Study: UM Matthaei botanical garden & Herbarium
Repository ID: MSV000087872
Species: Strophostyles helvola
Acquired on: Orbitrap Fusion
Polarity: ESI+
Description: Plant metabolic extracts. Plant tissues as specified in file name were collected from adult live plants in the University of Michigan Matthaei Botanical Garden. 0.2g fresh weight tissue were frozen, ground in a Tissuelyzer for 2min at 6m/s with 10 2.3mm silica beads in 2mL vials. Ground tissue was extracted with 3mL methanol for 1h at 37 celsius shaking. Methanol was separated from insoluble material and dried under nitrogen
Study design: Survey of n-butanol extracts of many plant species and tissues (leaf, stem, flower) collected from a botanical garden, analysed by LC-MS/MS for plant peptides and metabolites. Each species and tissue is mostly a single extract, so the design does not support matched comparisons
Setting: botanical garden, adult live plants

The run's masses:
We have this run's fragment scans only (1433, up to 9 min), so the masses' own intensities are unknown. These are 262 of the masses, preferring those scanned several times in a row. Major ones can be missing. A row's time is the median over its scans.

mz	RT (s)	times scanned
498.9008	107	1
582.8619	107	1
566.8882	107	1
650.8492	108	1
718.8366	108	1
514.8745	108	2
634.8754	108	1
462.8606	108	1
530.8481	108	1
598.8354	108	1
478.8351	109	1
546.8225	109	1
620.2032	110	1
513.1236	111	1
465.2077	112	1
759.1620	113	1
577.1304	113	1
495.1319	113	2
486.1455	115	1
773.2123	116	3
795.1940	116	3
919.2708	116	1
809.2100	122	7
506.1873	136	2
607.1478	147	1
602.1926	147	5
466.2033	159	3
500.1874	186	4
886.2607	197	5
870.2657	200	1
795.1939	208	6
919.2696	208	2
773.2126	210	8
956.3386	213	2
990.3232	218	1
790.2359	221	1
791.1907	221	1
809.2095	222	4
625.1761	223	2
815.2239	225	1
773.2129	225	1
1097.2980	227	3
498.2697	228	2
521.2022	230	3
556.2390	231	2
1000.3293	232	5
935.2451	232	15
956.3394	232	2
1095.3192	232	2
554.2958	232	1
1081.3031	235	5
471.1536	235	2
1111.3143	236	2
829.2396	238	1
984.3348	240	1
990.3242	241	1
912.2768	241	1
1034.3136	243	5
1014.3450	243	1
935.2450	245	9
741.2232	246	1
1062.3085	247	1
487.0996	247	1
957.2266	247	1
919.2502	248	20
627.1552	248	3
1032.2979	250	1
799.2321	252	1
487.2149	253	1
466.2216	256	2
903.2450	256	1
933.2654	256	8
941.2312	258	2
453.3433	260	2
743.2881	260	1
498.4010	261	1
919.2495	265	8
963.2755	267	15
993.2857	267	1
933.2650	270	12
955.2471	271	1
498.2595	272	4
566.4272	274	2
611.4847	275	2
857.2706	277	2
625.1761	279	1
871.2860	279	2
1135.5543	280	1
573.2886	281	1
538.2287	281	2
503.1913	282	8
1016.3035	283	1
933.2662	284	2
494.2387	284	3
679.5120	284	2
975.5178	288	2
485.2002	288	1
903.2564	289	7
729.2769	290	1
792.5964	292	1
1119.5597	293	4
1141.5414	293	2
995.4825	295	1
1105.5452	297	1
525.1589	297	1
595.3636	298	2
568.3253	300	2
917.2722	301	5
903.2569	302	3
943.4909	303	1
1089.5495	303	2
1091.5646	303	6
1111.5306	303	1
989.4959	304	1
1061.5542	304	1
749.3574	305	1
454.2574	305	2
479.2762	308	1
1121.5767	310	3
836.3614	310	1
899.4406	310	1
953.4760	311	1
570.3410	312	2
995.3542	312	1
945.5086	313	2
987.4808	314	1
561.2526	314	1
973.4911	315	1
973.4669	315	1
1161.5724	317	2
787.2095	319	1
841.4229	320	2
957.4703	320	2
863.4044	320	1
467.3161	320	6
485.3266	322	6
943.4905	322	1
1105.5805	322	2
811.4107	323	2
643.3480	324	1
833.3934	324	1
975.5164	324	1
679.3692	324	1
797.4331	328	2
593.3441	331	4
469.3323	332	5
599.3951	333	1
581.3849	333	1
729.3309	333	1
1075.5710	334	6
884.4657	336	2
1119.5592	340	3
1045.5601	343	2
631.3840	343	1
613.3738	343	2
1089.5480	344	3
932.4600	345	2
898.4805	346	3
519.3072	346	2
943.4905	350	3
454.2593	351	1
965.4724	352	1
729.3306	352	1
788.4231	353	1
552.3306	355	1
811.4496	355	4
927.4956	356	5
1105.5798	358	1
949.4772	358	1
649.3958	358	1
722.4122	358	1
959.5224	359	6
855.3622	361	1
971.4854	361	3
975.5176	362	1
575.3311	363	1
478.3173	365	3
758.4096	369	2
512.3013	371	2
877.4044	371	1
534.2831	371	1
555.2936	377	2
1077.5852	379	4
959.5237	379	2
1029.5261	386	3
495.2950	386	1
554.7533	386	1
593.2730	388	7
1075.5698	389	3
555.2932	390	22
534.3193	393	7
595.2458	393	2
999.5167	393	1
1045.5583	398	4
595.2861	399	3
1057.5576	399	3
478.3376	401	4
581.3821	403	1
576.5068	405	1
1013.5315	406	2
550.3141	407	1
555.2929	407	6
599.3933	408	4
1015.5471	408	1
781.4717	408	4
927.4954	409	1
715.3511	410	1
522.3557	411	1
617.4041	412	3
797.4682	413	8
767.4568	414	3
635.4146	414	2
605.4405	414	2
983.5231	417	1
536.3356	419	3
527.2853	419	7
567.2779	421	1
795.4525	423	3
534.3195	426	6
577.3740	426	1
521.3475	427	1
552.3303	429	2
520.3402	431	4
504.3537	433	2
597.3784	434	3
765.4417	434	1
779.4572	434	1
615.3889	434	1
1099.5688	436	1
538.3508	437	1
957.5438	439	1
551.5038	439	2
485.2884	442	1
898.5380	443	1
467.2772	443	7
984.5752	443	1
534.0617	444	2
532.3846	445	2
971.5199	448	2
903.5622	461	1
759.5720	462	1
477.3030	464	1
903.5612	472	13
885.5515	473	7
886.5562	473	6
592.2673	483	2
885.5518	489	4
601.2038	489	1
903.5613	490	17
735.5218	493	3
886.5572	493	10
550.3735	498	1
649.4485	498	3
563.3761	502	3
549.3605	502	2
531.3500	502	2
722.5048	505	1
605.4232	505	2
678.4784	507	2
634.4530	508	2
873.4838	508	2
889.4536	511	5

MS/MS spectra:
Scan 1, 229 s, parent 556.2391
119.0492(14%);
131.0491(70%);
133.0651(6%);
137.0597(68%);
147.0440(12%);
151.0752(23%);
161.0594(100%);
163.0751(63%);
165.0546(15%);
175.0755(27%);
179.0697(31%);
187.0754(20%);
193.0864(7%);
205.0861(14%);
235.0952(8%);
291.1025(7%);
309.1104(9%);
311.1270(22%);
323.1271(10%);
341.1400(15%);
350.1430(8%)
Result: Tentatively COc1cc(C(OC2OC(CO)C(O)C(O)C2O)C(CO)Oc2ccc(C=CCO)cc2OC)ccc1O or a related isomer (C26H34O12, [M+NH4]+).
Annotated peaks: 119.0492 C8H7O+; 131.0491 C9H7O+; 133.0651 C9H9O+; 137.0597 C8H9O2+; 147.0440 C9H7O2+; 151.0752 C9H11O2+; 161.0594 C10H9O2+; 163.0751 C10H11O2+; 165.0546 C9H9O3+; 175.0755 C11H11O2+; 179.0697 C10H11O3+; 187.0754 C12H11O2+; 193.0864 C11H13O3+; 205.0861 C12H13O3+; 291.1025 C19H15O3+

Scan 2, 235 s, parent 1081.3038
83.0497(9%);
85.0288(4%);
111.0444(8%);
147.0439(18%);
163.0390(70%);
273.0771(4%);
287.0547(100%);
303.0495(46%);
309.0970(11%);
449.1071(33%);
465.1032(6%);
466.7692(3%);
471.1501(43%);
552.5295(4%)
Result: Tentatively CC1OC(OCC2OC(Oc3c(-c4ccc(O)c(O)c4)oc4cc(OC5OC(CO)C(O)C(O)C5O)cc(O)c4c3=O)C(OC3OC(COC(=O)C=Cc4ccc(O)cc4)C(O)C(O)C3O)C(O)C2O)C(O)C(O)C1O or a related isomer (C48H56O28, [M+H]+). Likely class: Flavonoids.
Possible structures for C48H56O28 [M+H]+ (probability): CC1OC(OCC2OC(Oc3c(-c4ccc(O)c(O)c4)oc4cc(OC5OC(CO)C(O)C(O)C5O)cc(O)c4c3=O)C(OC3OC(COC(=O)C=Cc4ccc(O)cc4)C(O)C(O)C3O)C(O)C2O)C(O)C(O)C1O: 0.08; CC1OC(Oc2cc(O)c3c(=O)c(OC4OC(COC5OC(C)C(OC(=O)C=Cc6ccc(O)c(O)c6)C(OC6OC(CO)C(O)C(O)C6O)C5O)C(O)C(O)C4O)c(-c4ccc(O)c(O)c4)oc3c2)C(O)C(O)C1O (in silico): 0.05; other: 0.87
Annotated peaks: 83.0497 C5H7O+; 111.0444 C6H7O2+; 147.0439 C9H7O2+; 163.0390 C9H7O3+; 287.0547 C15H11O6+; 303.0495 C15H11O7+; 309.0970 C15H17O7+; 449.1071 C21H21O11+; 465.1032 C21H21O12+; 471.1501 C21H27O12+

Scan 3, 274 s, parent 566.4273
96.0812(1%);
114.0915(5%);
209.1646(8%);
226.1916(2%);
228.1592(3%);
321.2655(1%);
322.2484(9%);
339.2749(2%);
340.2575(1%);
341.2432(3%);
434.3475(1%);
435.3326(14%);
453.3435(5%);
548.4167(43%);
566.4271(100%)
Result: Tentatively O=C1CCCCCNC(=O)CCCCCNC(=O)CCCCCNC(=O)CCCCCNC(=O)CCCCCN1 (C30H55N5O5, [M+H]+).
Possible structures for C30H55N5O5 [M+H]+ (probability): O=C1CCCCCNC(=O)CCCCCNC(=O)CCCCCNC(=O)CCCCCNC(=O)CCCCCN1: 0.57; other: 0.43
Annotated peaks: 114.0915 C6H12NO+; 209.1646 C12H21N2O+; 228.1592 C12H22NO3+; 322.2484 C18H32N3O2+; 339.2749 C18H35N4O2+; 341.2432 C18H33N2O4+; 435.3326 C24H43N4O3+; 453.3435 C24H45N4O4+; 548.4167 C30H54N5O4+; 566.4271 precursor

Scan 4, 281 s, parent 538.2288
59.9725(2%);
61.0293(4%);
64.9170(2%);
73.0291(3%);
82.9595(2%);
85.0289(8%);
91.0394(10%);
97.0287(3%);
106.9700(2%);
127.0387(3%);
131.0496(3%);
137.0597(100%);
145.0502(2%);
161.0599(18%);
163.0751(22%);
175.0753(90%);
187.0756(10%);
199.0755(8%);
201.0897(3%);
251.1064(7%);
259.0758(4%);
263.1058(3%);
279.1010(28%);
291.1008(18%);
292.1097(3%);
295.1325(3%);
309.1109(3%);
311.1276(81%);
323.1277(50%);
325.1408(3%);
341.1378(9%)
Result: Tentatively COc1cc(C2Oc3c(OC)cc(C=CCO)cc3C2COC2OC(CO)C(O)C(O)C2O)ccc1O or a related isomer (C26H32O11, [M+NH4]+). Likely class: 2-arylbenzofuran flavonoids.
Annotated peaks: 85.0289 C4H5O2+; 91.0394 C3H7O3+; 137.0597 C8H9O2+; 161.0599 C10H9O2+; 163.0751 C10H11O2+; 175.0753 C11H11O2+; 187.0756 C12H11O2+; 199.0755 C13H11O2+; 251.1064 C17H15O2+; 279.1010 C18H15O3+; 291.1008 C19H15O3+; 311.1276 C19H19O4+; 341.1378 C20H21O5+

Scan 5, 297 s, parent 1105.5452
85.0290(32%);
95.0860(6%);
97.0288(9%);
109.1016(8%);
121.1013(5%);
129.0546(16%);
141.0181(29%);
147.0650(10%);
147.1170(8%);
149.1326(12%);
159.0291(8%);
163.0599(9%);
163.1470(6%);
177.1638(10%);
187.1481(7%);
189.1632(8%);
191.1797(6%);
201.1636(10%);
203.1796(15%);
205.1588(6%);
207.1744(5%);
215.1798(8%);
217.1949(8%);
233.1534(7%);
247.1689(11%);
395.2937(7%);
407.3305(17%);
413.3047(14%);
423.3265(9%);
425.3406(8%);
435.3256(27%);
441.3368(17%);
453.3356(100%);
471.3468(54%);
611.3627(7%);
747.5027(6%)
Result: Tentatively CC1OC(OC2C(OC3C(OC4CCC5(C)C(CCC6(C)C5CC=C5C7CC(C)(C(=O)OC8OC(CO)C(O)C(O)C8O)CC(O)C7(C)CCC56C)C4(C)CO)OC(C(=O)O)C(O)C3O)OCC(O)C2O)C(O)C(O)C1O or a related isomer (C53H84O24, [M+H]+).
Annotated peaks: 85.0290 C4H5O2+; 95.0860 C7H11+; 97.0288 C5H5O2+; 109.1016 C8H13+; 121.1013 C9H13+; 129.0546 C6H9O3+; 141.0181 C6H5O4+; 147.0650 C6H11O4+; 147.1170 C11H15+; 149.1326 C11H17+; 159.0291 C6H7O5+; 163.0599 C6H11O5+; 177.1638 C13H21+; 187.1481 C14H19+; 189.1632 C14H21+; 191.1797 C14H23+; 201.1636 C15H21+; 203.1796 C15H23+; 205.1588 C14H21O+; 207.1744 C14H23O+; 215.1798 C16H23+; 217.1949 C16H25+; 233.1534 C15H21O2+; 247.1689 C16H23O2+; 395.2937 C27H39O2+; 407.3305 C29H43O+; 413.3047 C27H41O3+; 423.3265 C29H43O2+; 425.3406 C29H45O2+; 435.3256 C30H43O2+; 441.3368 C29H45O3+; 453.3356 C30H45O3+; 471.3468 C30H47O4+; 611.3627 C29H55O13+; 747.5027 C43H71O10+

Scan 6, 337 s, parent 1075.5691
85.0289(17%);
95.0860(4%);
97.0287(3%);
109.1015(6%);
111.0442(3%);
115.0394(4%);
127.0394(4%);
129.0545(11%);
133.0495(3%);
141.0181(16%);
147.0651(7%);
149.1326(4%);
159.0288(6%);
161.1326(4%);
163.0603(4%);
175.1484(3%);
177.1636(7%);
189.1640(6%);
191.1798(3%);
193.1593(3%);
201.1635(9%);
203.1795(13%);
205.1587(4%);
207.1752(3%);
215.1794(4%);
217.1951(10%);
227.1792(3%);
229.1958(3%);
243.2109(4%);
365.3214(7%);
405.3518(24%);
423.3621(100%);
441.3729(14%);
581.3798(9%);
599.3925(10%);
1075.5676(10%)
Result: [M+H]+ of C53H86O22; probably CC1OC(OC2CC(C)(C)CC3C4=CCC5C6(C)CCC(OC7OC(C(=O)O)C(O)C(O)C7OC7OC(CO)C(O)C(O)C7OC7OCC(O)C(O)C7O)C(C)(CO)C6CCC5(C)C4(C)CCC23C)C(O)C(O)C1O or a near isomer.
Annotated peaks: 85.0289 C4H5O2+; 109.1015 C8H13+; 115.0394 C5H7O3+; 129.0545 C6H9O3+; 141.0181 C6H5O4+; 147.0651 C6H11O4+; 159.0288 C6H7O5+; 161.1326 C12H17+; 163.0603 C6H11O5+; 177.1636 C13H21+; 189.1640 C14H21+; 201.1635 C15H21+; 203.1795 C15H23+; 205.1587 C14H21O+; 215.1794 C16H23+; 217.1951 C16H25+; 243.2109 C18H27+; 365.3214 C27H41+; 405.3518 C30H45+; 423.3621 C30H47O+; 441.3729 C30H49O2+; 599.3925 C36H55O7+; 1075.5676 precursor

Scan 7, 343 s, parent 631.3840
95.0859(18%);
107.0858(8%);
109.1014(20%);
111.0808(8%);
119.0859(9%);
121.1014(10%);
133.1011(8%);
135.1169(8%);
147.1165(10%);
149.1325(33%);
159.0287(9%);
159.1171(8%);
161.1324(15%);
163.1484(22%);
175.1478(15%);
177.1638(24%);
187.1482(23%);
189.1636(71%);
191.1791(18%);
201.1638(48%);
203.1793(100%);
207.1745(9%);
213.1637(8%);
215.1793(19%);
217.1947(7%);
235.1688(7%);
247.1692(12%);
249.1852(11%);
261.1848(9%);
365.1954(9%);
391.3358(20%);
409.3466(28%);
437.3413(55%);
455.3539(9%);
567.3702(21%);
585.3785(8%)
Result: Tentatively CC1(C)CCC2(C(=O)O)CCC3(C)C(=CCC4C5(C)CCC(OC6OC(C(=O)O)C(O)C(O)C6O)C(C)(CO)C5CCC43C)C2C1 or a related isomer (C36H56O10, [M+H-H2O]+).
Possible structures for C36H56O10 [M+H-H2O]+ (probability): CC1(C)CCC2(C(=O)O)CCC3(C)C(=CCC4C5(C)CCC(OC6OC(C(=O)O)C(O)C(O)C6O)C(C)(CO)C5CCC43C)C2C1: 0.27; other: 0.73
Annotated peaks: 95.0859 C7H11+; 107.0858 C8H11+; 109.1014 C8H13+; 111.0808 C7H11O+; 119.0859 C9H11+; 121.1014 C9H13+; 133.1011 C10H13+; 135.1169 C10H15+; 147.1165 C11H15+; 149.1325 C11H17+; 159.0287 C6H7O5+; 159.1171 C12H15+; 161.1324 C12H17+; 163.1484 C12H19+; 175.1478 C13H19+; 177.1638 C13H21+; 187.1482 C14H19+; 189.1636 C14H21+; 191.1791 C14H23+; 201.1638 C15H21+; 203.1793 C15H23+; 207.1745 C14H23O+; 213.1637 C16H21+; 215.1793 C16H23+; 217.1947 C16H25+; 235.1688 C15H23O2+; 247.1692 C16H23O2+; 249.1852 C16H25O2+; 261.1848 C17H25O2+; 365.1954 C20H29O6+; 391.3358 C29H43+; 409.3466 C29H45O+; 437.3413 C30H45O2+; 455.3539 C30H47O3+; 567.3702 C35H51O6+; 585.3785 C35H53O7+

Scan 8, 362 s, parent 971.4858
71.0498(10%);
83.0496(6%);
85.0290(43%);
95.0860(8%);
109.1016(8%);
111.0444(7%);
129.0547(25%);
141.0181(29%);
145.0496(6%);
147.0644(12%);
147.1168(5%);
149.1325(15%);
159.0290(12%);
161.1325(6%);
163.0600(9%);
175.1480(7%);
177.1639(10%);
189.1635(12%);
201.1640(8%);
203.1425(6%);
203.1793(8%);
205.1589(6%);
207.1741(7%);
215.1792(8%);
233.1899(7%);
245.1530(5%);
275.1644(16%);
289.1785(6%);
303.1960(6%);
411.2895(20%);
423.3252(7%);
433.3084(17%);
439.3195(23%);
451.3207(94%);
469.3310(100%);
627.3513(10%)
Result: Tentatively CC1OC(OC2C(OC3C(OC4CCC5(C)C(CCC6(C)C5CC=C5C7CC(C)(C(=O)O)CC(=O)C7(C)CCC56C)C4(C)CO)OC(C(=O)O)C(O)C3O)OC(CO)C(O)C2O)C(O)C(O)C1O or a related isomer (C48H74O20, [M+H]+).
Annotated peaks: 71.0498 C4H7O+; 83.0496 C5H7O+; 85.0290 C4H5O2+; 95.0860 C7H11+; 109.1016 C8H13+; 111.0444 C6H7O2+; 129.0547 C6H9O3+; 141.0181 C6H5O4+; 145.0496 C6H9O4+; 147.0644 C6H11O4+; 147.1168 C11H15+; 149.1325 C11H17+; 159.0290 C6H7O5+; 161.1325 C12H17+; 163.0600 C6H11O5+; 175.1480 C13H19+; 177.1639 C13H21+; 189.1635 C14H21+; 201.1640 C15H21+; 203.1425 C14H19O+; 203.1793 C15H23+; 205.1589 C14H21O+; 207.1741 C14H23O+; 215.1792 C16H23+; 233.1899 C16H25O+; 245.1530 C16H21O2+; 275.1644 C17H23O3+; 303.1960 C19H27O3+; 411.2895 C27H39O3+; 423.3252 C29H43O2+; 439.3195 C29H43O3+; 451.3207 C30H43O3+; 469.3310 C30H45O4+; 627.3513 C36H51O9+

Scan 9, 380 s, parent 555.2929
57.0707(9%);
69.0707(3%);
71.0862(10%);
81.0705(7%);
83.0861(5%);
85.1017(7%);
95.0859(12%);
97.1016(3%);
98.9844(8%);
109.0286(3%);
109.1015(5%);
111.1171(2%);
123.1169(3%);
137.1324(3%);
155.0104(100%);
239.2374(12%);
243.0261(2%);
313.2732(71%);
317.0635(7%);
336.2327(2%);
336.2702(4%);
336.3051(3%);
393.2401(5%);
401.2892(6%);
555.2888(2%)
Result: A weak lead: LPI 16:0, C25H49O12P, [M+H-H2O]+.
Annotated peaks: 57.0707 C4H9+; 71.0862 C5H11+; 81.0705 C6H9+; 83.0861 C6H11+; 85.1017 C6H13+; 95.0859 C7H11+; 98.9844 H4O4P+; 109.1015 C8H13+; 155.0104 C3H8O5P+; 239.2374 C16H31O+; 313.2732 C19H37O3+; 317.0635 C9H18O10P+; 393.2401 C19H38O6P+; 401.2892 C22H41O6+; 555.2888 precursor

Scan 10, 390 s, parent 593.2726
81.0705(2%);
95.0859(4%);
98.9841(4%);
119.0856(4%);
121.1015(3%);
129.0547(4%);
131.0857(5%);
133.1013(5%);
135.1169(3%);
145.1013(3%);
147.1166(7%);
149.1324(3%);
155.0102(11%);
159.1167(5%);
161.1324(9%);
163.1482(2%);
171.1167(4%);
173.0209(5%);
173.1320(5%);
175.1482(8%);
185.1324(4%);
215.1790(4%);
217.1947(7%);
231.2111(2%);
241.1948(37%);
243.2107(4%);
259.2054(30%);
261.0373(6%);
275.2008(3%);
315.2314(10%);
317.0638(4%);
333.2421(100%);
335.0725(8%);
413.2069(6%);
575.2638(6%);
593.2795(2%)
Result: Probably LPI 18:4, C27H45O12P, as [M+H]+.
Annotated peaks: 98.9841 H4O4P+; 119.0856 C9H11+; 131.0857 C10H11+; 133.1013 C10H13+; 147.1166 C11H15+; 155.0102 C3H8O5P+; 159.1167 C12H15+; 161.1324 C12H17+; 171.1167 C13H15+; 173.0209 C3H10O6P+; 173.1320 C13H17+; 175.1482 C13H19+; 217.1947 C16H25+; 241.1948 C18H25+; 243.2107 C18H27+; 259.2054 C18H27O+; 261.0373 C6H14O9P+; 315.2314 C21H31O2+; 317.0638 C9H18O10P+; 333.2421 C21H33O3+; 575.2638 C27H44O11P+; 593.2795 precursor

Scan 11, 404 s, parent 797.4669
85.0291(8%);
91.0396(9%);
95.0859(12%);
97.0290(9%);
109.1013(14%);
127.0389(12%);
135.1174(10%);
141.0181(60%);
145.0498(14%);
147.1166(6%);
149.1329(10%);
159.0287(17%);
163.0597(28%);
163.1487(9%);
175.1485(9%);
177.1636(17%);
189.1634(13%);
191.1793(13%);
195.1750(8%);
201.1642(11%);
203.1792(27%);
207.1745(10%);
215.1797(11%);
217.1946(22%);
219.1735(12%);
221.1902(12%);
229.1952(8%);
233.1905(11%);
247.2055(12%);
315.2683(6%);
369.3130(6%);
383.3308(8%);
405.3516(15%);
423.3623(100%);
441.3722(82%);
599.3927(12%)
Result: Tentatively Soyasaponin III, CC1(C)CC(O)C2(C)CCC3(C)C(=CCC4C5(C)CCC(OC6OC(C(=O)O)C(O)C(O)C6OC6OC(CO)C(O)C(O)C6O)C(C)(CO)C5CCC43C)C2C1 or a related isomer (C42H68O14, [M+H]+). Likely class: Prenol lipids.
Annotated peaks: 85.0291 C4H5O2+; 91.0396 C3H7O3+; 95.0859 C7H11+; 97.0290 C5H5O2+; 109.1013 C8H13+; 127.0389 C6H7O3+; 135.1174 C10H15+; 141.0181 C6H5O4+; 145.0498 C6H9O4+; 147.1166 C11H15+; 149.1329 C11H17+; 159.0287 C6H7O5+; 163.0597 C6H11O5+; 163.1487 C12H19+; 175.1485 C13H19+; 177.1636 C13H21+; 189.1634 C14H21+; 191.1793 C14H23+; 195.1750 C13H23O+; 201.1642 C15H21+; 203.1792 C15H23+; 207.1745 C14H23O+; 215.1797 C16H23+; 217.1946 C16H25+; 221.1902 C15H25O+; 229.1952 C17H25+; 233.1905 C16H25O+; 247.2055 C17H27O+; 315.2683 C22H35O+; 383.3308 C27H43O+; 405.3516 C30H45+; 423.3623 C30H47O+; 441.3722 C30H49O2+; 599.3927 C36H55O7+

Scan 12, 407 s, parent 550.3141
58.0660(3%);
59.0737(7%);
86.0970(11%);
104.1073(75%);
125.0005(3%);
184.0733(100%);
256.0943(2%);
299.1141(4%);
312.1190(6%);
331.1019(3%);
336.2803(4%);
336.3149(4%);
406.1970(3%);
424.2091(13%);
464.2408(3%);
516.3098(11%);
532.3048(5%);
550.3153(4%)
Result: A weak lead: LPC 18:3;O2, C26H48NO9P, [M+H]+.
Annotated peaks: 86.0970 C5H12N+; 104.1073 C5H14NO+; 184.0733 C5H15NO4P+; 424.2091 C18H35NO8P+; 532.3048 C26H47NO8P+; 550.3153 precursor

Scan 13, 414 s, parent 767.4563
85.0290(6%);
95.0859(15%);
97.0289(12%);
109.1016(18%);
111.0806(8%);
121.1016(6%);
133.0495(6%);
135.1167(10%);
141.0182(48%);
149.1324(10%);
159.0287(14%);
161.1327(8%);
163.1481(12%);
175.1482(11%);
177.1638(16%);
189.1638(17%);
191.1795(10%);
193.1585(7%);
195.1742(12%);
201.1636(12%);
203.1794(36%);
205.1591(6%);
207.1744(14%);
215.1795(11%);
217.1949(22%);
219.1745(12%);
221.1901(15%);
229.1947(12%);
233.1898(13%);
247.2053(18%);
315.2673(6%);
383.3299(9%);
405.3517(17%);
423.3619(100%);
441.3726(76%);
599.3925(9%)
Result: [M+H]+ of C41H66O13; probably Soyasaponin IV, CC1(C)CC(O)C2(C)CCC3(C)C(=CCC4C5(C)CCC(OC6OC(C(=O)O)C(O)C(O)C6OC6OCC(O)C(O)C6O)C(C)(CO)C5CCC43C)C2C1 or a near isomer.
Possible structures for C41H66O13 [M+H]+ (probability): Soyasaponin IV, CC1(C)CC(O)C2(C)CCC3(C)C(=CCC4C5(C)CCC(OC6OC(C(=O)O)C(O)C(O)C6OC6OCC(O)C(O)C6O)C(C)(CO)C5CCC43C)C2C1: 0.30; CC1(C)CC(O)C2(C)CCC3(C)C(=CCC4C5(C)CCC(OC6OC(C(=O)O)C(O)C(O)C6OC6OC(CO)C(O)C6O)C(C)(CO)C5CCC43C)C2C1: 0.05; other: 0.65
Annotated peaks: 85.0290 C4H5O2+; 95.0859 C7H11+; 97.0289 C5H5O2+; 109.1016 C8H13+; 111.0806 C7H11O+; 121.1016 C9H13+; 133.0495 C5H9O4+; 135.1167 C10H15+; 141.0182 C6H5O4+; 149.1324 C11H17+; 159.0287 C6H7O5+; 161.1327 C12H17+; 163.1481 C12H19+; 175.1482 C13H19+; 177.1638 C13H21+; 189.1638 C14H21+; 191.1795 C14H23+; 193.1585 C13H21O+; 195.1742 C13H23O+; 201.1636 C15H21+; 203.1794 C15H23+; 205.1591 C14H21O+; 207.1744 C14H23O+; 215.1795 C16H23+; 217.1949 C16H25+; 219.1745 C15H23O+; 221.1901 C15H25O+; 229.1947 C17H25+; 233.1898 C16H25O+; 247.2053 C17H27O+; 383.3299 C27H43O+; 405.3517 C30H45+; 423.3619 C30H47O+; 441.3726 C30H49O2+

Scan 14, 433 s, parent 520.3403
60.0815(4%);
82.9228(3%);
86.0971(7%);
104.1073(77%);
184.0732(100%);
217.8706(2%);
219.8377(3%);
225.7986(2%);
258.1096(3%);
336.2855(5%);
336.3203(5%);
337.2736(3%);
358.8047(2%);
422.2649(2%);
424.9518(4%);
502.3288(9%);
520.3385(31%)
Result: lysophosphatidylcholine; LPC 18:2; C26H50NO7P; [M+H]+.
Annotated peaks: 86.0971 C5H12N+; 104.1073 C5H14NO+; 184.0732 C5H15NO4P+; 502.3288 C26H49NO6P+; 520.3385 precursor

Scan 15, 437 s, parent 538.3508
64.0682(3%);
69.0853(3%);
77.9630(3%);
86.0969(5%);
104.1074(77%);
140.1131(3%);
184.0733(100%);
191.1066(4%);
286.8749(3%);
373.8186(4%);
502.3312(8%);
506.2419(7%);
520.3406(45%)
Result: Probably LPC 18:1;O, C26H52NO8P, as [M+H]+.
Annotated peaks: 86.0969 C5H12N+; 104.1074 C5H14NO+; 184.0733 C5H15NO4P+; 191.1066 C12H15O2+; 502.3312 C26H49NO6P+; 520.3406 C26H51NO7P+

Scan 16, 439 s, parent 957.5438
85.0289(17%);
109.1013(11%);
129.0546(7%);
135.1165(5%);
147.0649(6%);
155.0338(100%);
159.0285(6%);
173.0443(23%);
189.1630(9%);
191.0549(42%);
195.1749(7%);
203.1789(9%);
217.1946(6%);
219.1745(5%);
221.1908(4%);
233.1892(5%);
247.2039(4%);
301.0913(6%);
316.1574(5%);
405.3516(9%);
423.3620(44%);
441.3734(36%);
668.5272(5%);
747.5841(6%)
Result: Tentatively COC(=O)C1OC(OC2CCC3(C)C(CCC4(C)C3CC=C3C5CC(C)(C)CC(O)C5(C)CCC34C)C2(C)CO)C(OC2OC(CO)C(O)C(O)C2OC2OC(C)C(O)C(O)C2O)C(O)C1O or a related isomer (C49H80O18, [M+H]+).
Annotated peaks: 85.0289 C4H5O2+; 109.1013 C8H13+; 129.0546 C6H9O3+; 135.1165 C10H15+; 147.0649 C6H11O4+; 155.0338 C7H7O4+; 159.0285 C6H7O5+; 173.0443 C7H9O5+; 189.1630 C14H21+; 191.0549 C7H11O6+; 195.1749 C13H23O+; 203.1789 C15H23+; 217.1946 C16H25+; 219.1745 C15H23O+; 221.1908 C15H25O+; 301.0913 C13H17O8+; 405.3516 C30H45+; 423.3620 C30H47O+; 441.3734 C30H49O2+

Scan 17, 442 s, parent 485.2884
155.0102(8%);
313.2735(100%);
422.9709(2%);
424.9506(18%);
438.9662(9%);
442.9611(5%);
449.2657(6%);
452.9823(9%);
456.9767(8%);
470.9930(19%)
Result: Probably LPG 16:0, C22H45O9P, as [M+H]+.
Annotated peaks: 155.0102 C3H8O5P+; 313.2735 C19H37O3+; 449.2657 C22H42O7P+

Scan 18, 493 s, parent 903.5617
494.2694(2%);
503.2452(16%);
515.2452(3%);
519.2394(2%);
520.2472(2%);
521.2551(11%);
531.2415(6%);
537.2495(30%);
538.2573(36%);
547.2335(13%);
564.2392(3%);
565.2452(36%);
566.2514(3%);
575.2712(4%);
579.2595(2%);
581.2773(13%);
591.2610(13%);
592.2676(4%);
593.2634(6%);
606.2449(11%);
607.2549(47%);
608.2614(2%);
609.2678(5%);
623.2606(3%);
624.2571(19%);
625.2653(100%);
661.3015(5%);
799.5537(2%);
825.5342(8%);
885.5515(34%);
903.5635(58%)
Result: Tentatively C=Cc1c(C)c2cc3nc(c4c5nc(cc6[nH]c(cc1[nH]2)c(C)c6CC)C(C)=C5C(=O)OC4(O)C(=O)OC)C(CCC(=O)OCC=C(C)CCCC(C)CCCC(C)CCCC(C)C)C3C or a related isomer (C55H74N4O7, [M+H]+). Likely class: Tetrapyrroles and derivatives.
Annotated peaks: 503.2452 C32H31N4O2+; 537.2495 C32H33N4O4+; 547.2335 C33H31N4O4+; 565.2452 C33H33N4O5+; 581.2773 C34H37N4O5+; 591.2610 C35H35N4O5+; 593.2634 C36H37N2O6+; 607.2549 C35H35N4O6+; 624.2571 C35H36N4O7+•; 625.2653 C35H37N4O7+; 661.3015 C39H41N4O6+; 825.5342 C53H69N4O4+; 885.5515 C55H73N4O6+; 903.5635 precursor

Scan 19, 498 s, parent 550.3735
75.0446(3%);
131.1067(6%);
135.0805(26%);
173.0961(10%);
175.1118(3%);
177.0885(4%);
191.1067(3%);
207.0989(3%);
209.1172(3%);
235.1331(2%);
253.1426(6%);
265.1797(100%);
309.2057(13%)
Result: Tentatively CCCCOCCOCC(O)COc1ccc(C(C)(C)c2ccc(OCC(O)COCCCC)cc2)cc1 (C31H48O7, [M+NH4]+). Likely class: Benzene and substituted derivatives.
Possible structures for C31H48O7 [M+NH4]+ (probability): CCCCOCCOCC(O)COc1ccc(C(C)(C)c2ccc(OCC(O)COCCCC)cc2)cc1: 0.65; CC(C)COCCOCC(O)COc1ccc(C(C)(C)c2ccc(OCC(O)COCC(C)C)cc2)cc1 (in silico): 0.03; other: 0.32
Annotated peaks: 131.1067 C7H15O2+; 135.0805 C9H11O+; 173.0961 C12H13O+; 265.1797 C16H25O3+; 309.2057 C18H29O4+

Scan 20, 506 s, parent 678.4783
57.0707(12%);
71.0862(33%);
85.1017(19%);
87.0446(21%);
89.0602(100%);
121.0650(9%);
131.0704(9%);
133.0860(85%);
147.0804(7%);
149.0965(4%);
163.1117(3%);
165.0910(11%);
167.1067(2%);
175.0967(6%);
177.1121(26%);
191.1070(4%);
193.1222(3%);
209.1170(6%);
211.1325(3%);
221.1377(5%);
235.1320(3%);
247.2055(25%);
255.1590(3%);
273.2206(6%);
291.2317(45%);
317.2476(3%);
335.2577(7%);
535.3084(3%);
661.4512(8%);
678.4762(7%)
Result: Tentatively CCCCCCCCCc1ccc(OCCOCCOCCOCCOCCOCCOCCOCCOCCOCCO)cc1 or a related isomer (C35H64O11, [M+NH4]+). Likely class: Phenol ethers.
Possible structures for C35H64O11 [M+NH4]+ (probability): CCCCCCCCCc1ccc(OCCOCCOCCOCCOCCOCCOCCOCCOCCOCCO)cc1: 0.18; CCCCCCC(C)(C)c1ccc(OCCOCCOCCOCCOCCOCCOCCOCCOCCOCCO)cc1: 0.14; CC(C)CC(C)CC(C)c1ccc(OCCOCCOCCOCCOCCOCCOCCOCCOCCOCCO)cc1: 0.06; other: 0.62
Annotated peaks: 57.0707 C4H9+; 71.0862 C5H11+; 85.1017 C6H13+; 87.0446 C4H7O2+; 89.0602 C4H9O2+; 121.0650 C8H9O+; 131.0704 C6H11O3+; 133.0860 C6H13O3+; 147.0804 C10H11O+; 165.0910 C10H13O2+; 175.0967 C8H15O4+; 177.1121 C8H17O4+; 191.1070 C12H15O2+; 209.1170 C12H17O3+; 221.1377 C10H21O5+; 247.2055 C17H27O+; 273.2206 C19H29O+; 291.2317 C19H31O2+; 335.2577 C21H35O3+; 661.4512 C35H65O11+; 678.4762 precursor

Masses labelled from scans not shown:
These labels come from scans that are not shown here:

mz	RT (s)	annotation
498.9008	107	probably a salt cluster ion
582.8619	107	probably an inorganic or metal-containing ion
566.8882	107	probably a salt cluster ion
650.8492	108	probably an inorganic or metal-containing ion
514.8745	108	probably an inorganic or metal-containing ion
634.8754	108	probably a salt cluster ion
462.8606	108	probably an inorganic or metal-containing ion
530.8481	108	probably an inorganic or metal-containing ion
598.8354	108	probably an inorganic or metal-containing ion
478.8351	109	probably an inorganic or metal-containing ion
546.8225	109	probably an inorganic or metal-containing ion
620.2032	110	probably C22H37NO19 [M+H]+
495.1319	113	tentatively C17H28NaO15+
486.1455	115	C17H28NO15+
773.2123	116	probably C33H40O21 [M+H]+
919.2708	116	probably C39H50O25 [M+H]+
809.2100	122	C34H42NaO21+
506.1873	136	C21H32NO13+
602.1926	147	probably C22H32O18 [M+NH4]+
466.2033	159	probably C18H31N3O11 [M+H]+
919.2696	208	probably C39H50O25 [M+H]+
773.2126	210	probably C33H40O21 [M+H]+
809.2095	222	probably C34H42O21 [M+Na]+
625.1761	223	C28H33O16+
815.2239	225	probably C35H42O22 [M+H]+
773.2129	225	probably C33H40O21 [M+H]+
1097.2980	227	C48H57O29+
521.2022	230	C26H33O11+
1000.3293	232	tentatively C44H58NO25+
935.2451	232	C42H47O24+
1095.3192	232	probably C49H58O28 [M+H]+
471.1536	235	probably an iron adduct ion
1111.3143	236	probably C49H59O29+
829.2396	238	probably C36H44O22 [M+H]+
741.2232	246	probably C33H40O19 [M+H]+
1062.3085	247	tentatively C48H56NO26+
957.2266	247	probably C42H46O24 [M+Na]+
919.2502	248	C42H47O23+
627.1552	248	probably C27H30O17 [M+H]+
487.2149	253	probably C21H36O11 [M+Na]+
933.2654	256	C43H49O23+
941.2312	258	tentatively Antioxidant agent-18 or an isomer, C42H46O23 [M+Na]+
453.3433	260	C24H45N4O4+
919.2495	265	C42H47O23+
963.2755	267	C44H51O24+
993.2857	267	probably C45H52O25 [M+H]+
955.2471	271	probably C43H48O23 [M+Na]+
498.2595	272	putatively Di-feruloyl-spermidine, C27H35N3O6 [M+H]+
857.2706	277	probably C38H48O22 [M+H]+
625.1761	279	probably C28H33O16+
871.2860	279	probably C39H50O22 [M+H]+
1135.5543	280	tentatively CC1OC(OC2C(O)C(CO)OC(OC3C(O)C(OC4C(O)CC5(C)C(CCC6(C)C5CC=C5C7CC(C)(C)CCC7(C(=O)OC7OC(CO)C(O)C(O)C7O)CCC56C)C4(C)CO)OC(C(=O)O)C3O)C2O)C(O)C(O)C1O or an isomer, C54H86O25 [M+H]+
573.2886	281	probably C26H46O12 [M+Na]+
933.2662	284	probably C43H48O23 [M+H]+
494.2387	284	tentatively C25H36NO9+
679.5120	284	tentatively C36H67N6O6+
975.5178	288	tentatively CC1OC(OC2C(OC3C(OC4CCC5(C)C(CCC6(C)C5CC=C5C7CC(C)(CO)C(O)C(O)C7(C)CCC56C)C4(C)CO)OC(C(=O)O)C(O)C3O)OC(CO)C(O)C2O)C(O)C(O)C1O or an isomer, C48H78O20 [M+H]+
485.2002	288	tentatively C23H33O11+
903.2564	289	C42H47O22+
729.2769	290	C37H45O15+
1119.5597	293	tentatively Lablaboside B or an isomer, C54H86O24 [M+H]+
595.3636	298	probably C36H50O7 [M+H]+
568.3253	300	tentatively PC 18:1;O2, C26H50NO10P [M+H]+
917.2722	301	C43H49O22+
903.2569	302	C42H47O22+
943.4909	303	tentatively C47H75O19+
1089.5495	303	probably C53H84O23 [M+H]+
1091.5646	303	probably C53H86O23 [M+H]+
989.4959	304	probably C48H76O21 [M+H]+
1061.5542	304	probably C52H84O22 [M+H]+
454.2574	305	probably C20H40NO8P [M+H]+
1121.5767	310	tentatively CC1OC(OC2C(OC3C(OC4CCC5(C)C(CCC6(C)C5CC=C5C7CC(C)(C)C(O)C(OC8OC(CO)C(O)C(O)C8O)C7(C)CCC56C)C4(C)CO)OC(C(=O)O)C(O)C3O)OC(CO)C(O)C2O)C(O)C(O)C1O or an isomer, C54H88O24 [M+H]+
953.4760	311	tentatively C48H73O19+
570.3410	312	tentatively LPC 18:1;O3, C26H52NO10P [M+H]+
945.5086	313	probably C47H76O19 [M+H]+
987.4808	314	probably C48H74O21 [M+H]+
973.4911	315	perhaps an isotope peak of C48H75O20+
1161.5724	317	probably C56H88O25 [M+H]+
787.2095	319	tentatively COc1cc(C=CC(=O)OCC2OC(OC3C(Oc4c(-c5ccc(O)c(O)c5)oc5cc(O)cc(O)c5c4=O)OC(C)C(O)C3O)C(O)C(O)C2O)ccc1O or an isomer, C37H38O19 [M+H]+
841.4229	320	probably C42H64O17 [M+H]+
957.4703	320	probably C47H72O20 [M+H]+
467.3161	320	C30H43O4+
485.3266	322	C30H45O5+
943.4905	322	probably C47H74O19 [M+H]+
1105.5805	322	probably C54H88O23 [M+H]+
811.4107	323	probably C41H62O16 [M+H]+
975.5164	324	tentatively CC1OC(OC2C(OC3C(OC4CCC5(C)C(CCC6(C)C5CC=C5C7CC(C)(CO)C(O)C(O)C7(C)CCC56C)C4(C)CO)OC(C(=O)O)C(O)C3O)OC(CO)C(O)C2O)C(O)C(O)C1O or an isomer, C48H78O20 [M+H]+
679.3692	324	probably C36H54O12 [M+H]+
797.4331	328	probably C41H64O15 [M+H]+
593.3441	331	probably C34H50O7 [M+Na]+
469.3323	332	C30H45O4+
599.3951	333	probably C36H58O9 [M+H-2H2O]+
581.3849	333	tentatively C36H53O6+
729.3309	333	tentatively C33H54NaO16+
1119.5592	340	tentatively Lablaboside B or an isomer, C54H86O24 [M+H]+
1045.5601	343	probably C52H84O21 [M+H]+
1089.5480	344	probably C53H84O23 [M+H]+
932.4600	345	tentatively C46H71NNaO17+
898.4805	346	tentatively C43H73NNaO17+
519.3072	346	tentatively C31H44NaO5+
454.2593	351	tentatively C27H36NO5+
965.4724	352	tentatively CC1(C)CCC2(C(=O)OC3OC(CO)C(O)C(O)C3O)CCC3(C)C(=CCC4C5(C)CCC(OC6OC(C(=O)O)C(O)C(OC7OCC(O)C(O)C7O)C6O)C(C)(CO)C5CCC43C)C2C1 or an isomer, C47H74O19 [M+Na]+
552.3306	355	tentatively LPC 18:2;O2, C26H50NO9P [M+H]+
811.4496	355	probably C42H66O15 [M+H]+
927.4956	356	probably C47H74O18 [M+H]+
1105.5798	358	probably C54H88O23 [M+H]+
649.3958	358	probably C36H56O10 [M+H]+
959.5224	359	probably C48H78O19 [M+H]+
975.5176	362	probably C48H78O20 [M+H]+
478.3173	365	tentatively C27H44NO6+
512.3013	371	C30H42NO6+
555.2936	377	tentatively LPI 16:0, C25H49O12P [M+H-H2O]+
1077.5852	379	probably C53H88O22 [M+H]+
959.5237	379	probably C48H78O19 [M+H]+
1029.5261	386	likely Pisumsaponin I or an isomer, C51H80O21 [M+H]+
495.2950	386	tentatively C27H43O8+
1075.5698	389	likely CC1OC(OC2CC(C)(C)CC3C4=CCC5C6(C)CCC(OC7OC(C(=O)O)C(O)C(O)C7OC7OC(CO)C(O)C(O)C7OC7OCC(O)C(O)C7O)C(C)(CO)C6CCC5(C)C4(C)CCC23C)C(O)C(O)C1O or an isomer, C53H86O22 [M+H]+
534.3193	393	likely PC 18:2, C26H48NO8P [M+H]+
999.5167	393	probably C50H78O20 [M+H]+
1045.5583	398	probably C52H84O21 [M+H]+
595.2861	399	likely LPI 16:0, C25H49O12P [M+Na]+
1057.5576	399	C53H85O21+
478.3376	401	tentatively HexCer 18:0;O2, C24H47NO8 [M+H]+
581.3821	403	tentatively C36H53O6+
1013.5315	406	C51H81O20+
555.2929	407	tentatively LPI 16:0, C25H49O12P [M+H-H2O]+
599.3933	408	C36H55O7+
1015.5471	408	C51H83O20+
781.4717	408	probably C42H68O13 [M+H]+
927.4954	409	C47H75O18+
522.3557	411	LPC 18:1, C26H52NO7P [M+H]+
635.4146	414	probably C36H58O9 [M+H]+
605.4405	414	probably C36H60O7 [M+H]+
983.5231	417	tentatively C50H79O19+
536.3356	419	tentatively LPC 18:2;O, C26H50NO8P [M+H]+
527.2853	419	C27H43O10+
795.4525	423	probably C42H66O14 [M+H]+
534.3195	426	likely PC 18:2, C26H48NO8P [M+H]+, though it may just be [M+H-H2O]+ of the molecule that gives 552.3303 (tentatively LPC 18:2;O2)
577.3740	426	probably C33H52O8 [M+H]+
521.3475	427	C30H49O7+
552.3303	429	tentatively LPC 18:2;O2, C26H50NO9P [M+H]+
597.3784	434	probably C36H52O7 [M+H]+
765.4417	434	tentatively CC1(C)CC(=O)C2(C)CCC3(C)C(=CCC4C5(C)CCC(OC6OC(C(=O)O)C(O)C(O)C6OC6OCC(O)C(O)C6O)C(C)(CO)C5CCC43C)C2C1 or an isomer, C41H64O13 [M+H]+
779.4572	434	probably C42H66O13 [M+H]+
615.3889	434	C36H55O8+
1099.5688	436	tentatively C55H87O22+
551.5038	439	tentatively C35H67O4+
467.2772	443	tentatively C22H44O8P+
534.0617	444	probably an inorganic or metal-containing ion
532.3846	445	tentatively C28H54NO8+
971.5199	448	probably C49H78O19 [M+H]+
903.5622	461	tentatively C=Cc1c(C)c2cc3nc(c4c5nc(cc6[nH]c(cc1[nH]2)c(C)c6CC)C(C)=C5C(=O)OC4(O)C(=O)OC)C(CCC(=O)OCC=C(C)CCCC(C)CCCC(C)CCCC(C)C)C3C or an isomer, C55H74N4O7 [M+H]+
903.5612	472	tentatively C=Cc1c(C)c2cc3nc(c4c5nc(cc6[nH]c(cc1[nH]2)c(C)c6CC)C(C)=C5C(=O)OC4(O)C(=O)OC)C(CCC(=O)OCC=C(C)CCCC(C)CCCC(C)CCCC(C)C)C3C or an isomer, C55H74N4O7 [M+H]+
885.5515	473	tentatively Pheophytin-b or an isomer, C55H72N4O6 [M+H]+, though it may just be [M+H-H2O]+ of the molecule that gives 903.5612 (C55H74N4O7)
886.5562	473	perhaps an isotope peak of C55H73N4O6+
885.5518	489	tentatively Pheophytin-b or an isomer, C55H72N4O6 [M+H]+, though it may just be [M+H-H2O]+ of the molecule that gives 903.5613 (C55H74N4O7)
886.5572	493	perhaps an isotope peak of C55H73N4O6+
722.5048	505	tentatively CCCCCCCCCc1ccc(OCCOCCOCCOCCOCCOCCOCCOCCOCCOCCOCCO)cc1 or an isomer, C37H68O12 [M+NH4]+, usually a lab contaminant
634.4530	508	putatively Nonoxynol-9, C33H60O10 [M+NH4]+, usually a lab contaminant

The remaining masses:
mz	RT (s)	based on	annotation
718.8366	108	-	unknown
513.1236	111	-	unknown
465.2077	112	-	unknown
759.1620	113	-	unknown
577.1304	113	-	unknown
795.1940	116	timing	probably [M+Na]+ of the molecule that gives 773.2123 (C33H40O21)
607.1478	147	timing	probably [M+Na]+ of the molecule that gives 602.1926 (C22H32O18)
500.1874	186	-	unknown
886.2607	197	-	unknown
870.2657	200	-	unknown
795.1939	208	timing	probably [M+Na]+ of the molecule that gives 773.2126 (C33H40O21)
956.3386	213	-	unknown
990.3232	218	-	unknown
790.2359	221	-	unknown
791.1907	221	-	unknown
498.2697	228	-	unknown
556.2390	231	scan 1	tentatively COc1cc(C(OC2OC(CO)C(O)C(O)C2O)C(CO)Oc2ccc(C=CCO)cc2OC)ccc1O or an isomer, C26H34O12 [M+NH4]+
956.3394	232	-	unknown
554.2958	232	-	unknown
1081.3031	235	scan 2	tentatively CC1OC(OCC2OC(Oc3c(-c4ccc(O)c(O)c4)oc4cc(OC5OC(CO)C(O)C(O)C5O)cc(O)c4c3=O)C(OC3OC(COC(=O)C=Cc4ccc(O)cc4)C(O)C(O)C3O)C(O)C2O)C(O)C(O)C1O or an isomer, C48H56O28 [M+H]+
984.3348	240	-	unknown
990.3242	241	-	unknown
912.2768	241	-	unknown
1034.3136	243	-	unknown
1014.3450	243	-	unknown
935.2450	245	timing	probably [M+H]+ of the molecule that gives 957.2266 (C42H46O24)
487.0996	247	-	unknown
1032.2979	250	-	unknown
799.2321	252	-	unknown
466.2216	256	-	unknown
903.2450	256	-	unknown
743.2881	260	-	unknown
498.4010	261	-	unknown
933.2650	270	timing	probably [M+H]+ of the molecule that gives 955.2471 (C43H48O23)
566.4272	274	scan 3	tentatively O=C1CCCCCNC(=O)CCCCCNC(=O)CCCCCNC(=O)CCCCCNC(=O)CCCCCN1, C30H55N5O5 [M+H]+, usually a lab contaminant
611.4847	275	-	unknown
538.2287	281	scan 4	tentatively COc1cc(C2Oc3c(OC)cc(C=CCO)cc3C2COC2OC(CO)C(O)C(O)C2O)ccc1O or an isomer, C26H32O11 [M+NH4]+
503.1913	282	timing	probably [M+H-H2O]+ of the molecule that gives 538.2287 (C26H32O11)
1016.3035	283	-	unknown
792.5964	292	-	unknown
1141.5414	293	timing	probably [M+Na]+ of the molecule that gives 1119.5597 (tentatively Lablaboside B or an isomer)
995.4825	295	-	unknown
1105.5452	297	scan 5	tentatively CC1OC(OC2C(OC3C(OC4CCC5(C)C(CCC6(C)C5CC=C5C7CC(C)(C(=O)OC8OC(CO)C(O)C(O)C8O)CC(O)C7(C)CCC56C)C4(C)CO)OC(C(=O)O)C(O)C3O)OCC(O)C2O)C(O)C(O)C1O or an isomer, C53H84O24 [M+H]+
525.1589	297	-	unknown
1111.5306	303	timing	probably [M+Na]+ of the molecule that gives 1089.5495 (C53H84O23)
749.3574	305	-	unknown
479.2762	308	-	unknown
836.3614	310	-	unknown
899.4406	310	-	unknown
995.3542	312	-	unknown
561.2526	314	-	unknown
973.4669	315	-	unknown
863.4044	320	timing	probably [M+Na]+ of the molecule that gives 841.4229 (C42H64O17)
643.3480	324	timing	probably [M+H-2H2O]+ of the molecule that gives 679.3692 (C36H54O12)
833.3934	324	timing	probably [M+Na]+ of the molecule that gives 811.4107 (C41H62O16)
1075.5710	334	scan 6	likely CC1OC(OC2CC(C)(C)CC3C4=CCC5C6(C)CCC(OC7OC(C(=O)O)C(O)C(O)C7OC7OC(CO)C(O)C(O)C7OC7OCC(O)C(O)C7O)C(C)(CO)C6CCC5(C)C4(C)CCC23C)C(O)C(O)C1O or an isomer, C53H86O22 [M+H]+
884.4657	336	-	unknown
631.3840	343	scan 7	tentatively CC1(C)CCC2(C(=O)O)CCC3(C)C(=CCC4C5(C)CCC(OC6OC(C(=O)O)C(O)C(O)C6O)C(C)(CO)C5CCC43C)C2C1 or an isomer, C36H56O10 [M+H-H2O]+
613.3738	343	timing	probably [M+H-2H2O]+ of the molecule that gives 631.3840 (C36H56O10)
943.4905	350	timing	probably [M+H]+ of the molecule that gives 965.4724 (C47H74O19)
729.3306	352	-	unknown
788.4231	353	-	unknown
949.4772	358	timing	probably [M+Na]+ of the molecule that gives 927.4956 (C47H74O18)
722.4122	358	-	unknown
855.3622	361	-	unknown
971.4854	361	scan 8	tentatively CC1OC(OC2C(OC3C(OC4CCC5(C)C(CCC6(C)C5CC=C5C7CC(C)(C(=O)O)CC(=O)C7(C)CCC56C)C4(C)CO)OC(C(=O)O)C(O)C3O)OC(CO)C(O)C2O)C(O)C(O)C1O or an isomer, C48H74O20 [M+H]+
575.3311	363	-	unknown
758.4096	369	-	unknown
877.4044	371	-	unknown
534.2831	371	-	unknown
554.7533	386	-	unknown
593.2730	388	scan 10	likely LPI 18:4, C27H45O12P [M+H]+
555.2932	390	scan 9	tentatively LPI 16:0, C25H49O12P [M+H-H2O]+
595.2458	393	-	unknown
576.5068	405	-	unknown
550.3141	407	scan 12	tentatively LPC 18:3;O2, C26H48NO9P [M+H]+
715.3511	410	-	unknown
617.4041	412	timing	probably [M+H-H2O]+ of the molecule that gives 635.4146 (C36H58O9)
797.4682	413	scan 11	tentatively Soyasaponin III or an isomer, C42H68O14 [M+H]+
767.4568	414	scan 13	likely Soyasaponin IV or an isomer, C41H66O13 [M+H]+
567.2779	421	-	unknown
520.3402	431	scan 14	LPC 18:2, C26H50NO7P [M+H]+
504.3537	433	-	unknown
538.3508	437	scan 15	likely LPC 18:1;O, C26H52NO8P [M+H]+
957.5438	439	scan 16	tentatively COC(=O)C1OC(OC2CCC3(C)C(CCC4(C)C3CC=C3C5CC(C)(C)CC(O)C5(C)CCC34C)C2(C)CO)C(OC2OC(CO)C(O)C(O)C2OC2OC(C)C(O)C(O)C2O)C(O)C1O or an isomer, C49H80O18 [M+H]+
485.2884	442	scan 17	likely LPG 16:0, C22H45O9P [M+H]+
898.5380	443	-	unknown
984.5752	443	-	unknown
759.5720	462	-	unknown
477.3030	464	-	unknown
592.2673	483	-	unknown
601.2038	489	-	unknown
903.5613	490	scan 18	tentatively C=Cc1c(C)c2cc3nc(c4c5nc(cc6[nH]c(cc1[nH]2)c(C)c6CC)C(C)=C5C(=O)OC4(O)C(=O)OC)C(CCC(=O)OCC=C(C)CCCC(C)CCCC(C)CCCC(C)C)C3C or an isomer, C55H74N4O7 [M+H]+
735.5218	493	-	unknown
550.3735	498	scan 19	tentatively CCCCOCCOCC(O)COc1ccc(C(C)(C)c2ccc(OCC(O)COCCCC)cc2)cc1, C31H48O7 [M+NH4]+, usually a lab contaminant
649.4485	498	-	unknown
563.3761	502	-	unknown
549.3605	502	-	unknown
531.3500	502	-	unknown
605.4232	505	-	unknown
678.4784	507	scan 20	tentatively CCCCCCCCCc1ccc(OCCOCCOCCOCCOCCOCCOCCOCCOCCOCCO)cc1 or an isomer, C35H64O11 [M+NH4]+, usually a lab contaminant
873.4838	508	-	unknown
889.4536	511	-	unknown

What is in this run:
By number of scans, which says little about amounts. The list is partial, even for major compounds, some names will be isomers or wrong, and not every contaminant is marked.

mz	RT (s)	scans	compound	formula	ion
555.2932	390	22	tentatively LPI 16:0	C25H49O12P	[M+H-H2O]+
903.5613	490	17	tentatively C=Cc1c(C)c2cc3nc(c4c5nc(cc6[nH]c(cc1[nH]2)c(C)c6CC)C(C)=C5C(=O)OC4(O)C(=O)OC)C(CCC(=O)OCC=C(C)CCCC(C)CCCC(C)CCCC(C)C)C3C or an isomer	C55H74N4O7	[M+H]+
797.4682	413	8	tentatively Soyasaponin III or an isomer	C42H68O14	[M+H]+
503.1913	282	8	tentatively COc1cc(C2Oc3c(OC)cc(C=CCO)cc3C2COC2OC(CO)C(O)C(O)C2O)ccc1O or an isomer	C26H32O11	probably [M+H-H2O]+
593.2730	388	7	likely LPI 18:4	C27H45O12P	[M+H]+
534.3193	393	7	likely PC 18:2	C26H48NO8P	[M+H]+
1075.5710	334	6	likely CC1OC(OC2CC(C)(C)CC3C4=CCC5C6(C)CCC(OC7OC(C(=O)O)C(O)C(O)C7OC7OC(CO)C(O)C(O)C7OC7OCC(O)C(O)C7O)C(C)(CO)C6CCC5(C)C4(C)CCC23C)C(O)C(O)C1O or an isomer	C53H86O22	[M+H]+
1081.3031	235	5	tentatively CC1OC(OCC2OC(Oc3c(-c4ccc(O)c(O)c4)oc4cc(OC5OC(CO)C(O)C(O)C5O)cc(O)c4c3=O)C(OC3OC(COC(=O)C=Cc4ccc(O)cc4)C(O)C(O)C3O)C(O)C2O)C(O)C(O)C1O or an isomer	C48H56O28	[M+H]+
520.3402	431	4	LPC 18:2	C26H50NO7P	[M+H]+
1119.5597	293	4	tentatively Lablaboside B or an isomer	C54H86O24	[M+H]+
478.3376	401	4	tentatively HexCer 18:0;O2	C24H47NO8	[M+H]+
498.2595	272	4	putatively Di-feruloyl-spermidine	C27H35N3O6	[M+H]+
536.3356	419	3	tentatively LPC 18:2;O	C26H50NO8P	[M+H]+
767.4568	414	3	likely Soyasaponin IV or an isomer	C41H66O13	[M+H]+
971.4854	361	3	tentatively CC1OC(OC2C(OC3C(OC4CCC5(C)C(CCC6(C)C5CC=C5C7CC(C)(C(=O)O)CC(=O)C7(C)CCC56C)C4(C)CO)OC(C(=O)O)C(O)C3O)OC(CO)C(O)C2O)C(O)C(O)C1O or an isomer	C48H74O20	[M+H]+
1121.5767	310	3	tentatively CC1OC(OC2C(OC3C(OC4CCC5(C)C(CCC6(C)C5CC=C5C7CC(C)(C)C(O)C(OC8OC(CO)C(O)C(O)C8O)C7(C)CCC56C)C4(C)CO)OC(C(=O)O)C(O)C3O)OC(CO)C(O)C2O)C(O)C(O)C1O or an isomer	C54H88O24	[M+H]+
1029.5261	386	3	likely Pisumsaponin I or an isomer	C51H80O21	[M+H]+
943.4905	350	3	tentatively CC1(C)CCC2(C(=O)OC3OC(CO)C(O)C(O)C3O)CCC3(C)C(=CCC4C5(C)CCC(OC6OC(C(=O)O)C(O)C(OC7OCC(O)C(O)C7O)C6O)C(C)(CO)C5CCC43C)C2C1 or an isomer	C47H74O19	probably [M+H]+
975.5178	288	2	tentatively CC1OC(OC2C(OC3C(OC4CCC5(C)C(CCC6(C)C5CC=C5C7CC(C)(CO)C(O)C(O)C7(C)CCC56C)C4(C)CO)OC(C(=O)O)C(O)C3O)OC(CO)C(O)C2O)C(O)C(O)C1O or an isomer	C48H78O20	[M+H]+
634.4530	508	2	putatively Nonoxynol-9, usually a lab contaminant	C33H60O10	[M+NH4]+
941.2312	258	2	tentatively Antioxidant agent-18 or an isomer	C42H46O23	[M+Na]+
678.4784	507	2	tentatively CCCCCCCCCc1ccc(OCCOCCOCCOCCOCCOCCOCCOCCOCCOCCO)cc1 or an isomer, usually a lab contaminant	C35H64O11	[M+NH4]+
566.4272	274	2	tentatively O=C1CCCCCNC(=O)CCCCCNC(=O)CCCCCNC(=O)CCCCCNC(=O)CCCCCN1, usually a lab contaminant	C30H55N5O5	[M+H]+
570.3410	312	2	tentatively LPC 18:1;O3	C26H52NO10P	[M+H]+
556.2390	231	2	tentatively COc1cc(C(OC2OC(CO)C(O)C(O)C2O)C(CO)Oc2ccc(C=CCO)cc2OC)ccc1O or an isomer	C26H34O12	[M+NH4]+
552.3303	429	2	tentatively LPC 18:2;O2	C26H50NO9P	[M+H]+
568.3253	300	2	tentatively PC 18:1;O2	C26H50NO10P	[M+H]+
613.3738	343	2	tentatively CC1(C)CCC2(C(=O)O)CCC3(C)C(=CCC4C5(C)CCC(OC6OC(C(=O)O)C(O)C(O)C6O)C(C)(CO)C5CCC43C)C2C1 or an isomer	C36H56O10	probably [M+H-2H2O]+
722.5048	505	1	tentatively CCCCCCCCCc1ccc(OCCOCCOCCOCCOCCOCCOCCOCCOCCOCCOCCO)cc1 or an isomer, usually a lab contaminant	C37H68O12	[M+NH4]+
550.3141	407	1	tentatively LPC 18:3;O2	C26H48NO9P	[M+H]+
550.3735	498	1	tentatively CCCCOCCOCC(O)COc1ccc(C(C)(C)c2ccc(OCC(O)COCCCC)cc2)cc1, usually a lab contaminant	C31H48O7	[M+NH4]+
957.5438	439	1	tentatively COC(=O)C1OC(OC2CCC3(C)C(CCC4(C)C3CC=C3C5CC(C)(C)CC(O)C5(C)CCC34C)C2(C)CO)C(OC2OC(CO)C(O)C(O)C2OC2OC(C)C(O)C(O)C2O)C(O)C1O or an isomer	C49H80O18	[M+H]+
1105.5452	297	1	tentatively CC1OC(OC2C(OC3C(OC4CCC5(C)C(CCC6(C)C5CC=C5C7CC(C)(C(=O)OC8OC(CO)C(O)C(O)C8O)CC(O)C7(C)CCC56C)C4(C)CO)OC(C(=O)O)C(O)C3O)OCC(O)C2O)C(O)C(O)C1O or an isomer	C53H84O24	[M+H]+
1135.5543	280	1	tentatively CC1OC(OC2C(O)C(CO)OC(OC3C(O)C(OC4C(O)CC5(C)C(CCC6(C)C5CC=C5C7CC(C)(C)CCC7(C(=O)OC7OC(CO)C(O)C(O)C7O)CCC56C)C4(C)CO)OC(C(=O)O)C3O)C2O)C(O)C(O)C1O or an isomer	C54H86O25	[M+H]+
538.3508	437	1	likely LPC 18:1;O	C26H52NO8P	[M+H]+
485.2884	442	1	likely LPG 16:0	C22H45O9P	[M+H]+
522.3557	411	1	LPC 18:1	C26H52NO7P	[M+H]+
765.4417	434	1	tentatively CC1(C)CC(=O)C2(C)CCC3(C)C(=CCC4C5(C)CCC(OC6OC(C(=O)O)C(O)C(O)C6OC6OCC(O)C(O)C6O)C(C)(CO)C5CCC43C)C2C1 or an isomer	C41H64O13	[M+H]+
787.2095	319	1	tentatively COc1cc(C=CC(=O)OCC2OC(OC3C(Oc4c(-c5ccc(O)c(O)c5)oc5cc(O)cc(O)c5c4=O)OC(C)C(O)C3O)C(O)C(O)C2O)ccc1O or an isomer	C37H38O19	[M+H]+